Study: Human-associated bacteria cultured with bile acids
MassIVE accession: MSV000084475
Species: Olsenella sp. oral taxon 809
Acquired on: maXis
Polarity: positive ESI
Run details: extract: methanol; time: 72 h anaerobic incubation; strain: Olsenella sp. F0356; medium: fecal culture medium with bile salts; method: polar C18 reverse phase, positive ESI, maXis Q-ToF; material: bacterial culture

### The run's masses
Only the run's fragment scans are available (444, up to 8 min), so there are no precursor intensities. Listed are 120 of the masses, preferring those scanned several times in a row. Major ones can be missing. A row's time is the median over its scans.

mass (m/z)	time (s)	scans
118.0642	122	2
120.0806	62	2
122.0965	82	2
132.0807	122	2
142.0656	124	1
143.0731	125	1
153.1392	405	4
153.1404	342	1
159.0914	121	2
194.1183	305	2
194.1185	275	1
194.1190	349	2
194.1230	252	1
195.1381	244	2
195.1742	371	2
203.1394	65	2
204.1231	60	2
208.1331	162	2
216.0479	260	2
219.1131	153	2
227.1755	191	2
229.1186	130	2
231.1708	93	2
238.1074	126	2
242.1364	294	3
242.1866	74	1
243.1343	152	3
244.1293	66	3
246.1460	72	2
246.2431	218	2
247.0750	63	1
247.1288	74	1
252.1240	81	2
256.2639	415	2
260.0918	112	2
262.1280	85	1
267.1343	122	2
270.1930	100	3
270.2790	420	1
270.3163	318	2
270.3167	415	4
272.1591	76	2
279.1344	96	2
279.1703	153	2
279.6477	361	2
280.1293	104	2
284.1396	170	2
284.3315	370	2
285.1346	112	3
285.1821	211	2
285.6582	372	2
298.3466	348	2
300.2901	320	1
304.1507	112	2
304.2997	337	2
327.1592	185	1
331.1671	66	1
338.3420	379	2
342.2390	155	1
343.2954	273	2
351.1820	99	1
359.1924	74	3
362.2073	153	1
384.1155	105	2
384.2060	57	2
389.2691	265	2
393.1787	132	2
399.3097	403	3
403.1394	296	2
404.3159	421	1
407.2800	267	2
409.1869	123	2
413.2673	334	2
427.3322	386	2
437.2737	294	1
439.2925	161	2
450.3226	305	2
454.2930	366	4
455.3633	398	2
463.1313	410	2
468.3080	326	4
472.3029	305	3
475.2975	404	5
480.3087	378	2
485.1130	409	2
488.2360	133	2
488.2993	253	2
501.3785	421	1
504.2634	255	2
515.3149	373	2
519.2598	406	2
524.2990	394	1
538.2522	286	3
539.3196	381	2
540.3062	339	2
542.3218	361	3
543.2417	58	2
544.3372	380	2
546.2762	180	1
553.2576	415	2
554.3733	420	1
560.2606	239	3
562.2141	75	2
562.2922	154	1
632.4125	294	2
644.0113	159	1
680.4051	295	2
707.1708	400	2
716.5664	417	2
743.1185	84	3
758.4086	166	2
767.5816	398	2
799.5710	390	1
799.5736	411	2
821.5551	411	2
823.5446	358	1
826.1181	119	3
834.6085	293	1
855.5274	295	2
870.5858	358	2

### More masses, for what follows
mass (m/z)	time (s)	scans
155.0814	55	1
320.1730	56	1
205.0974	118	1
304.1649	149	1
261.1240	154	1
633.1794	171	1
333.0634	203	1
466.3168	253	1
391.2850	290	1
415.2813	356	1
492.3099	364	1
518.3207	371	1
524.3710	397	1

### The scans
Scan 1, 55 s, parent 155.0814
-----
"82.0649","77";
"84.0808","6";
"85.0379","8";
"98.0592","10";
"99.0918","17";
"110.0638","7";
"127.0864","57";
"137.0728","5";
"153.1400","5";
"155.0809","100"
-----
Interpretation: Likely Cyclo-prolylglycine, O=C1NCC(=O)N2CCCC12 or a close isomer (C7H10N2O2, [M+H]+). Estimated probability 0.77.
Fragment ions:
- 155.0809 = precursor
- 127.0864 = C6H11N2O+ (CO lost)
- 99.0918 = C5H11N2+ (C2O2 lost)
- 98.0592 = C5H8NO+ (C2H3NO lost)
- 84.0808 = C5H10N+ (C2HNO2 lost)
- 82.0649 = C5H8N+ (C2H3NO2 lost)

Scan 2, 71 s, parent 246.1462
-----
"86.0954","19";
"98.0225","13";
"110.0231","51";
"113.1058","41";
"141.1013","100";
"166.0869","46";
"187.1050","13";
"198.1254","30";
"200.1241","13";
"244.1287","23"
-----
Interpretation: [M+H]+ of C10H19N3O4; a weak lead is Asn-Leu, CC(C)CC(NC(=O)C(N)CC(N)=O)C(=O)O or something close to it. Estimated probability 0.60.
Fragment ions:
- 166.0869 = C9H12NO2+
- 141.1013 = C7H13N2O+ (C3H7NO3 lost)
- 110.0231 = C5H4NO2+
- 86.0954 = C5H12N+ (C5H8N2O4 lost)

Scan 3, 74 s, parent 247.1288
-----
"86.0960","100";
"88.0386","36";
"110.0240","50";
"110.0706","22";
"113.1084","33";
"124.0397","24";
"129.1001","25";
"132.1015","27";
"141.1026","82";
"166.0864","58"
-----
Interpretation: [M+H]+ of C10H18N2O5; a weak lead is aspartylleucine, CC(C)CC(NC(=O)C(N)CC(=O)O)C(=O)O or something close to it. Estimated probability 0.55.
Fragment ions:
- 166.0864 = C9H12NO2+
- 141.1026 = C7H13N2O+ (C3H6O4 lost)
- 132.1015 = C6H14NO2+ (C4H5NO3 lost)
- 124.0397 = C6H6NO2+
- 110.0240 = C5H4NO2+
- 88.0386 = C3H6NO2+ (C7H13NO3 lost)
- 86.0960 = C5H12N+ (C5H7NO5 lost)

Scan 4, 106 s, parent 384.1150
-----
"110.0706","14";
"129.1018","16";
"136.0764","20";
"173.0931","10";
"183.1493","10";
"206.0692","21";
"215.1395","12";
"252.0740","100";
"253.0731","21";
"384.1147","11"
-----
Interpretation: [M+H]+ of C14H17N5O8, probably S-N6-succinyladenosine, O=C(O)CC(Nc1ncnc2c1ncn2C1OC(CO)C(O)C1O)C(=O)O. A better scan would help confirm this. Estimated probability 0.73.
Candidates for C14H17N5O8 [M+H]+, with the chance of each:
- 0.73 S-N6-succinyladenosine, O=C(O)CC(Nc1ncnc2c1ncn2C1OC(CO)C(O)C1O)C(=O)O
- 0.27 other
Fragment ions:
- 384.1147 = precursor
- 253.0731 = C13H9N4O2+
- 252.0740 = C11H12N2O5+•
- 206.0692 = C10H10N2O3+•
- 136.0764 = C8H10NO+
- 129.1018 = C6H13N2O+
- 110.0706 = C5H8N3+

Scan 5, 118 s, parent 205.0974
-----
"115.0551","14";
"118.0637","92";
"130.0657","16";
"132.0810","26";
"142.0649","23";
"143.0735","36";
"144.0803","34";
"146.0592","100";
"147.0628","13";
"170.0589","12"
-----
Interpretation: [M+H]+, C11H12N2O2, NC(Cc1c[nH]c2ccccc12)C(=O)O, Tryptophan [level 2].
Fragment ions:
- 170.0589 = C11H8NO+ (H2O + NH3 lost)
- 146.0592 = C9H8NO+ (C2H5NO lost)
- 144.0803 = C10H10N+ (CH3NO2 lost)
- 143.0735 = C10H9N+•
- 142.0649 = C10H8N+ (CH5NO2 lost)
- 132.0810 = C9H10N+ (C2H3NO2 lost)
- 130.0657 = C9H8N+ indolylmethyl (quinolinium)
- 115.0551 = C9H7+ (C2H6N2O2 lost)

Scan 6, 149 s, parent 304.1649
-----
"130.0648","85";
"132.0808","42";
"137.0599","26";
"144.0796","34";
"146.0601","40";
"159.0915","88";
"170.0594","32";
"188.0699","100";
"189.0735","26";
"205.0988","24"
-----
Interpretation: [M+H]+ of C16H21N3O3; a weak lead is Val-trp, CC(C)C(N)C(=O)NC(Cc1c[nH]c2ccccc12)C(=O)O or something close to it. Estimated probability 0.59.
Fragment ions:
- 188.0699 = C11H10NO2+ (C5H12N2O lost)
- 170.0594 = C11H8NO+ (C5H14N2O2 lost)
- 159.0915 = C10H11N2+ (C6H11NO3 lost)
- 146.0601 = C9H8NO+ (C7H14N2O2 lost)
- 137.0599 = C8H9O2+ (C8H13N3O lost)
- 132.0808 = C9H10N+ (C7H12N2O3 lost)
- 130.0648 = C9H8N+ (C7H14N2O3 lost)

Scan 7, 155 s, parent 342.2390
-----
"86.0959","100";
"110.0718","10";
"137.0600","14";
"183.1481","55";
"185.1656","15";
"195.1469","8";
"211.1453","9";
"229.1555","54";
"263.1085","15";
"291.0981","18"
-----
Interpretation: [M+H]+ of C17H31N3O4; a weak lead is diprotin A, CCC(C)C(N)C(=O)N1CCCC1C(=O)NC(C(=O)O)C(C)CC or something close to it. Estimated probability 0.56.
Candidates for C17H31N3O4 [M+H]+, with the chance of each:
- 0.23 diprotin A, CCC(C)C(N)C(=O)N1CCCC1C(=O)NC(C(=O)O)C(C)CC
- 0.12 Leu-Pro-Ile, CCC(C)C(NC(=O)C1CCCN1C(=O)C(N)CC(C)C)C(=O)O
- 0.06 Ile-Pro-Leu, CCC(C)C(N)C(=O)N1CCCC1C(=O)NC(CC(C)C)C(=O)O
- 0.59 other
Fragment ions:
- 229.1555 = C11H21N2O3+ (C6H11NO lost)
- 185.1656 = C10H21N2O+ (C7H11NO3 lost)
- 183.1481 = C10H19N2O+ (C7H13NO3 lost)
- 137.0600 = C8H9O2+
- 110.0718 = C5H8N3+
- 86.0959 = C5H12N+

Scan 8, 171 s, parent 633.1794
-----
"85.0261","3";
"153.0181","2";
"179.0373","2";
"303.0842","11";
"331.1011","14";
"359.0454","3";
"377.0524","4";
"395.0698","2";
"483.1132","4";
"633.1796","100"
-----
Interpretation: Likely Hesperidin, COc1ccc(C2CC(=O)c3c(O)cc(OC4OC(COC5OC(C)C(O)C(O)C5O)C(O)C(O)C4O)cc3O2)cc1O or a close isomer (C28H34O15, [M+Na]+). Estimated probability 0.87.
Candidates for C28H34O15 [M+Na]+, with the chance of each:
- 0.30 Hesperidin, COc1ccc(C2CC(=O)c3c(O)cc(OC4OC(COC5OC(C)C(O)C(O)C5O)C(O)C(O)C4O)cc3O2)cc1O
- 0.10 Neohesperidin, COc1ccc(C2CC(=O)c3c(O)cc(OC4OC(CO)C(O)C(O)C4OC4OC(C)C(O)C(O)C4O)cc3O2)cc1O
- 0.04 COc1cc(C2CC(=O)c3c(O)cc(OC4OC(CO)C(O)C(O)C4OC4OC(C)C(O)C(O)C4O)cc3O2)ccc1O
- 0.56 other
Fragment ions:
- 633.1796 = precursor
- 483.1132 = C21H23O13+ (C7H11NaO2 lost)
- 359.0454 = C10H15O14+
- 153.0181 = C7H5O4+
- 85.0261 = C2H6NaO2+

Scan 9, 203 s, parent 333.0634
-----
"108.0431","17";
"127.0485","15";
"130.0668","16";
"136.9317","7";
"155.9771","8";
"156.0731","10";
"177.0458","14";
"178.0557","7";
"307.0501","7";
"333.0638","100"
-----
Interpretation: [M+Na]+ of C12H14N4O4S; a weak lead is Sulfadoxine, COc1ncnc(NS(=O)(=O)c2ccc(N)cc2)c1OC or something close to it.

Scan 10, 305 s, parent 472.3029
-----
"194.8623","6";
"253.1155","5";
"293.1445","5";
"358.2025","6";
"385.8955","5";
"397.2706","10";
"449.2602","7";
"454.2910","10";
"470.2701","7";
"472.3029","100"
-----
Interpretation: [M+Na]+ of C26H43NO5; a weak lead is glycodeoxycholic acid, CC(CCC(=O)NCC(=O)O)C1CCC2C3CCC4CC(O)CCC4(C)C3CC(O)C12C or something close to it.

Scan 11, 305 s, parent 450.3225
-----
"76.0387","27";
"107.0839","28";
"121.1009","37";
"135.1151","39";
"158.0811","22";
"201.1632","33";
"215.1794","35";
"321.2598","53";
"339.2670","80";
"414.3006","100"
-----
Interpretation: Elutes with scan 10, and the two masses fit one molecule, C26H43NO5, as [M+Na]+ there and [M+H]+ here. Going by this scan only: Glycoursodeoxycholic acid, CC(CCC(=O)NCC(=O)O)C1CCC2C3C(O)CC4CC(O)CCC4(C)C3CCC12C or a close isomer (C26H43NO5, [M+H]+). Estimated probability 0.96.
Candidates for C26H43NO5 [M+H]+, with the chance of each:
- 0.35 Glycoursodeoxycholic acid, CC(CCC(=O)NCC(=O)O)C1CCC2C3C(O)CC4CC(O)CCC4(C)C3CCC12C
- 0.10 glycodeoxycholic acid, CC(CCC(=O)NCC(=O)O)C1CCC2C3CCC4CC(O)CCC4(C)C3CC(O)C12C
- 0.05 Glycohyodeoxycholic acid, CC(CCC(=O)NCC(=O)O)C1CCC2C3CC(O)C4CC(O)CCC4(C)C3CCC12C
- 0.50 other
Fragment ions:
- 414.3006 = C26H40NO3+ (2 H2O lost)
- 339.2670 = C24H35O+
- 215.1794 = C16H23+
- 201.1632 = C15H21+
- 158.0811 = C7H12NO3+
- 121.1009 = C9H13+
- 76.0387 = C2H6NO2+

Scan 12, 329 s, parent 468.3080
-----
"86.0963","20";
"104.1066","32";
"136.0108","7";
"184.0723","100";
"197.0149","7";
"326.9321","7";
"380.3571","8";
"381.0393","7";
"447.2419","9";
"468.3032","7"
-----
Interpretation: Level 3: LPC 14:0 | C22H46NO7P | [M+H]+. The spectrum gives chain length, not branching or attachment site.
Fragment ions:
- 468.3032 = precursor
- 184.0723 = C5H15NO4P+
- 104.1066 = C5H14NO+
- 86.0963 = C5H12N+

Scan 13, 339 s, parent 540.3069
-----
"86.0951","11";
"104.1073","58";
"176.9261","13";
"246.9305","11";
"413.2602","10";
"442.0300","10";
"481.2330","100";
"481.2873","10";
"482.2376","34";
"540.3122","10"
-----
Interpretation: Tentatively the lipid LPC 18:3 (C26H48NO7P, [M+Na]+). Estimated probability 0.58.
Fragment ions:
- 481.2330 = C23H39NaO7P+ (C3H9N lost)
- 104.1073 = C5H14NO+

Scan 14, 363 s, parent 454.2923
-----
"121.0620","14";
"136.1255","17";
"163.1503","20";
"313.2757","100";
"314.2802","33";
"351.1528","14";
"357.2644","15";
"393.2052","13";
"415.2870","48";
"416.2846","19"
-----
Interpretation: Fragments are those of a lysophosphatidylethanolamine. Mass fits LPE 16:0, C21H44NO7P, as [M+H]+.

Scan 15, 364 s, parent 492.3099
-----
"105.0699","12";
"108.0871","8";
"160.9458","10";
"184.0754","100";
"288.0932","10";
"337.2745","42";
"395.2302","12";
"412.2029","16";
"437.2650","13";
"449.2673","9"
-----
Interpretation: Tentatively the lipid LPC 16:2 (C24H46NO7P, [M+H]+). Estimated probability 0.58.
Fragment ions:
- 449.2673 = C22H42O7P+ (C2H5N lost)
- 437.2650 = C21H42O7P+ (C3H5N lost)
- 337.2745 = C21H37O3+ (C3H10NO4P lost)
- 184.0754 = C12H10NO+
- 105.0699 = C8H9+

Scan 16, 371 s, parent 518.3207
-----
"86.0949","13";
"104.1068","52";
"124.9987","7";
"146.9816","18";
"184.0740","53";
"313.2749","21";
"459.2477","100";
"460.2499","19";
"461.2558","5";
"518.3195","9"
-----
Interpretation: [M+Na]+ of C24H50NO7P. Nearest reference: LPC 16:0; the fit is partial.
Fragment ions:
- 518.3195 = precursor
- 459.2477 = C21H41NaO7P+ (C3H9N lost)
- 313.2749 = C19H37O3+
- 146.9816 = C2H5NaO4P+
- 104.1068 = C5H14NO+

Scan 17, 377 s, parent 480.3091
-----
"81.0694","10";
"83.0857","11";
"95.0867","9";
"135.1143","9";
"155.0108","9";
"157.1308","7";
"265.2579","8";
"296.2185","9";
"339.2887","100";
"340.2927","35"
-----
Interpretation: lysophosphatidylethanolamine; LPE 18:1; C23H46NO7P; [M+H]+.
Fragment ions:
- 339.2887 = C21H39O3+ (C2H8NO4P lost)
- 155.0108 = C3H8O5P+
- 83.0857 = C6H11+
- 81.0694 = C6H9+

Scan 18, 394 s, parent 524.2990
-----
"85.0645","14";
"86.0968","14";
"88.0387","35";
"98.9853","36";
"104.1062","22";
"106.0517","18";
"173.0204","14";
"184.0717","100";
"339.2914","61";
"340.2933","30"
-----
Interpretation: Tentatively the lipid LPS 18:1 (C24H46NO9P, [M+H]+). Estimated probability 0.58.
Fragment ions:
- 173.0204 = C3H10O6P+
- 104.1062 = C5H14NO+
- 88.0387 = C3H6NO2+
- 86.0968 = C5H12N+
- 85.0645 = C5H9O+

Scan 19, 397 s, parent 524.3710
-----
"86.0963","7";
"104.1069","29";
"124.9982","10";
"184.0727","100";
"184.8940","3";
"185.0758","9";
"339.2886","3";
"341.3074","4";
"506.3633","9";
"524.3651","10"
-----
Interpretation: Level 3: LPC 18:0 | C26H54NO7P | [M+H]+. Branching and the place of the chain on the backbone are not determined.
Fragment ions:
- 524.3651 = precursor
- 184.0727 = C5H15NO4P+
- 104.1069 = C5H14NO+
- 86.0963 = C5H12N+

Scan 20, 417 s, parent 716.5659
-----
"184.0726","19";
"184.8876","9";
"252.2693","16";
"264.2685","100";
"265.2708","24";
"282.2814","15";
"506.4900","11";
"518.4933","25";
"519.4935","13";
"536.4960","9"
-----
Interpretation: C40H77NO9, [M+H]+: HexCer 34:1;O3 or an isomer (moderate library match).
Fragment ions:
- 506.4900 = C33H64NO2+
- 264.2685 = C18H34N+
- 252.2693 = C17H34N+

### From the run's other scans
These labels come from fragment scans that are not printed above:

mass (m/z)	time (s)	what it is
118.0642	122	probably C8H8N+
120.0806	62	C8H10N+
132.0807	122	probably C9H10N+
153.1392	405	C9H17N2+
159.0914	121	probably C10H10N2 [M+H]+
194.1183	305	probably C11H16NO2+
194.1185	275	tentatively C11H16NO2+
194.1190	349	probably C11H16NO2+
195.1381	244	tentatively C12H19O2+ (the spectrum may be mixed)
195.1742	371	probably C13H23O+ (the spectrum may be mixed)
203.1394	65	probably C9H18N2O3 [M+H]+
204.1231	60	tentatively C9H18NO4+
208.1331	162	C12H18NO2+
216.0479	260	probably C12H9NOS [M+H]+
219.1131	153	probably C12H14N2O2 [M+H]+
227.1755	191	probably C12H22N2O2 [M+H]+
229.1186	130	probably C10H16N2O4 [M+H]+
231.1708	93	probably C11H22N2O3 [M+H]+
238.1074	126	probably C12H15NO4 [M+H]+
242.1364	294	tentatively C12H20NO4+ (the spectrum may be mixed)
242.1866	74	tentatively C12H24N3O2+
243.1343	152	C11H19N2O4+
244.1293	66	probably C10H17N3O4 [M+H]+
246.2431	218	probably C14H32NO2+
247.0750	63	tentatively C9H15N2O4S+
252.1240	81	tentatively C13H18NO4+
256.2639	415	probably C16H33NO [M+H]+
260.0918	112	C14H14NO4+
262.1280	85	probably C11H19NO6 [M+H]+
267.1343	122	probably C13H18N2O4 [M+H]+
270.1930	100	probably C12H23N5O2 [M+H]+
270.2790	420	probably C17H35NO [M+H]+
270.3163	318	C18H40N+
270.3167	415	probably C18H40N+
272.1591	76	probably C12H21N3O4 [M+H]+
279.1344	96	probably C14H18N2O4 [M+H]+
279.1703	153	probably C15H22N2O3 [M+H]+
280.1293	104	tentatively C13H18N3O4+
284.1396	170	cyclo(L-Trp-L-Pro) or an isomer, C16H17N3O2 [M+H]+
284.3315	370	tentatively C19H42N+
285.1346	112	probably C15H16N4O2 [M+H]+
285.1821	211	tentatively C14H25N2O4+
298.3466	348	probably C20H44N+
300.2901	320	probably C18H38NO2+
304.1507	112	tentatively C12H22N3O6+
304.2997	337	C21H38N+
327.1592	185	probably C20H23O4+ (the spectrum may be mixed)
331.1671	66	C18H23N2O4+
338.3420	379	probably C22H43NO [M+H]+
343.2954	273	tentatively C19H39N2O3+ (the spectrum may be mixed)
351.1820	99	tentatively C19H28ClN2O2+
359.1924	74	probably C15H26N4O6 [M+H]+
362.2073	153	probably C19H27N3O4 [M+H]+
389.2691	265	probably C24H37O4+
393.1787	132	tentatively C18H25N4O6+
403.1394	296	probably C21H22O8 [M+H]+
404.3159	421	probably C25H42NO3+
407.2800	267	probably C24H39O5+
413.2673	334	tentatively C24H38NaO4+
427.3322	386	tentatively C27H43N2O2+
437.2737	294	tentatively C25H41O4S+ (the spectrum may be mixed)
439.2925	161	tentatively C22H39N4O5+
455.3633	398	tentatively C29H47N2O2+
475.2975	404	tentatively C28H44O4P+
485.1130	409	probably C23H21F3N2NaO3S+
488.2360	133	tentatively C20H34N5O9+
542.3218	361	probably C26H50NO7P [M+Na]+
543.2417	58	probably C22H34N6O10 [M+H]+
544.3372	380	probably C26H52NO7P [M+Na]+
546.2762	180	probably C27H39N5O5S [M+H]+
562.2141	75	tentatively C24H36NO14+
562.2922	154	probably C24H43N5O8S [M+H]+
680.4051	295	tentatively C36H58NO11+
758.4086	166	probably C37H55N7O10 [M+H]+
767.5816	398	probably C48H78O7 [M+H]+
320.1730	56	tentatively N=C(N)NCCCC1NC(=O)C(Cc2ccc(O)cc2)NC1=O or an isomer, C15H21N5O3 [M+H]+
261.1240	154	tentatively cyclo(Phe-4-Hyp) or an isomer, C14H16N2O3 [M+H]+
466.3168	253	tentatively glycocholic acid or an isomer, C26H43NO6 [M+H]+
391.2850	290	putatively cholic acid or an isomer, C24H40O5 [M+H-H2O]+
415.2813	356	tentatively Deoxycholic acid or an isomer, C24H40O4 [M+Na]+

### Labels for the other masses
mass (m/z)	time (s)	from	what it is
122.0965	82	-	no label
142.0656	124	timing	probably [M+H-NH3]+ of the molecule that gives 159.0914 (C10H10N2)
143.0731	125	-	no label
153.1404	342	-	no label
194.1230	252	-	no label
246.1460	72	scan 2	tentatively Asn-Leu or an isomer, C10H19N3O4 [M+H]+
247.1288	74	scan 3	tentatively aspartylleucine or an isomer, C10H18N2O5 [M+H]+
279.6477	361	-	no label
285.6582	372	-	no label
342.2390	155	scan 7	tentatively diprotin A or an isomer, C17H31N3O4 [M+H]+
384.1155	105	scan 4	likely S-N6-succinyladenosine, C14H17N5O8 [M+H]+
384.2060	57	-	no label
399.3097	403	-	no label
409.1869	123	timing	probably [2M+H]+ of the molecule that gives 205.0974 (putatively Tryptophan)
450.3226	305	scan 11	Glycoursodeoxycholic acid or an isomer, C26H43NO5 [M+H]+
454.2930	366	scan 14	LPE 16:0, C21H44NO7P [M+H]+
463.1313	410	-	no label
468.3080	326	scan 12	LPC 14:0, C22H46NO7P [M+H]+
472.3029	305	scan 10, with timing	tentatively glycodeoxycholic acid or an isomer, C26H43NO5 [M+Na]+, though it may just be [M+Na]+ of the molecule that gives 450.3226 (Glycoursodeoxycholic acid or an isomer)
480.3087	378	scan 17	LPE 18:1, C23H46NO7P [M+H]+
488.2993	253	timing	probably [M+Na]+ of the molecule that gives 466.3168 (tentatively glycocholic acid or an isomer)
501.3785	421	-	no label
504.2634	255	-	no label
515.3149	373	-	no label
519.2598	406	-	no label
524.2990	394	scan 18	tentatively LPS 18:1, C24H46NO9P [M+H]+
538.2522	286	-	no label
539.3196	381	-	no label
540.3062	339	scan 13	tentatively LPC 18:3, C26H48NO7P [M+Na]+
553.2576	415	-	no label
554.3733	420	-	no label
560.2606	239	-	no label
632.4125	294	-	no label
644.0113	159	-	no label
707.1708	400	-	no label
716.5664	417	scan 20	tentatively HexCer 34:1;O3 or an isomer, C40H77NO9 [M+H]+
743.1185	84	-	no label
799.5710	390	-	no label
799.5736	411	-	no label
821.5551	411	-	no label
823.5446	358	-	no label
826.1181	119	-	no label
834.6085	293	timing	probably [2M+NH4]+ of the molecule that gives 391.2850 (putatively cholic acid or an isomer)
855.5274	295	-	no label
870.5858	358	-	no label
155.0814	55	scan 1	likely Cyclo-prolylglycine or an isomer, C7H10N2O2 [M+H]+
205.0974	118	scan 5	putatively Tryptophan, C11H12N2O2 [M+H]+
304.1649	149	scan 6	tentatively Val-trp or an isomer, C16H21N3O3 [M+H]+
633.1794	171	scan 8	likely Hesperidin or an isomer, C28H34O15 [M+Na]+
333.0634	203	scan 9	tentatively Sulfadoxine or an isomer, C12H14N4O4S [M+Na]+, often an added standard
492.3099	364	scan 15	tentatively LPC 16:2, C24H46NO7P [M+H]+
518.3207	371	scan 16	tentatively LPC 16:0 or an isomer, C24H50NO7P [M+Na]+
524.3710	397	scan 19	LPC 18:0, C26H54NO7P [M+H]+

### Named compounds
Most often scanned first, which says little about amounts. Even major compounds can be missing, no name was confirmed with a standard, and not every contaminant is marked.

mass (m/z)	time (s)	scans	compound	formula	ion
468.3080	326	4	LPC 14:0	C22H46NO7P	[M+H]+
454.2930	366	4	LPE 16:0	C21H44NO7P	[M+H]+
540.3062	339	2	tentatively LPC 18:3	C26H48NO7P	[M+Na]+
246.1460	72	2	tentatively Asn-Leu or an isomer	C10H19N3O4	[M+H]+
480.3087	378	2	LPE 18:1	C23H46NO7P	[M+H]+
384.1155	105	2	likely S-N6-succinyladenosine	C14H17N5O8	[M+H]+
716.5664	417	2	tentatively HexCer 34:1;O3 or an isomer	C40H77NO9	[M+H]+
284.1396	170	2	cyclo(L-Trp-L-Pro) or an isomer	C16H17N3O2	[M+H]+
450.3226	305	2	Glycoursodeoxycholic acid or an isomer	C26H43NO5	[M+H]+
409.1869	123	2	putatively Tryptophan	C11H12N2O2	probably [2M+H]+
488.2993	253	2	tentatively glycocholic acid or an isomer	C26H43NO6	probably [M+Na]+
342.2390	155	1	tentatively diprotin A or an isomer	C17H31N3O4	[M+H]+
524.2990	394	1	tentatively LPS 18:1	C24H46NO9P	[M+H]+
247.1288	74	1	tentatively aspartylleucine or an isomer	C10H18N2O5	[M+H]+
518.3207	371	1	tentatively LPC 16:0 or an isomer	C24H50NO7P	[M+Na]+
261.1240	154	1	tentatively cyclo(Phe-4-Hyp) or an isomer	C14H16N2O3	[M+H]+
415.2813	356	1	tentatively Deoxycholic acid or an isomer	C24H40O4	[M+Na]+
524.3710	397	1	LPC 18:0	C26H54NO7P	[M+H]+
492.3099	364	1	tentatively LPC 16:2	C24H46NO7P	[M+H]+
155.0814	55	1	likely Cyclo-prolylglycine or an isomer	C7H10N2O2	[M+H]+
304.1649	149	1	tentatively Val-trp or an isomer	C16H21N3O3	[M+H]+
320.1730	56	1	tentatively N=C(N)NCCCC1NC(=O)C(Cc2ccc(O)cc2)NC1=O or an isomer	C15H21N5O3	[M+H]+
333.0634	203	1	tentatively Sulfadoxine or an isomer, often an added standard	C12H14N4O4S	[M+Na]+
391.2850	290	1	putatively cholic acid or an isomer	C24H40O5	[M+H-H2O]+
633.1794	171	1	likely Hesperidin or an isomer	C28H34O15	[M+Na]+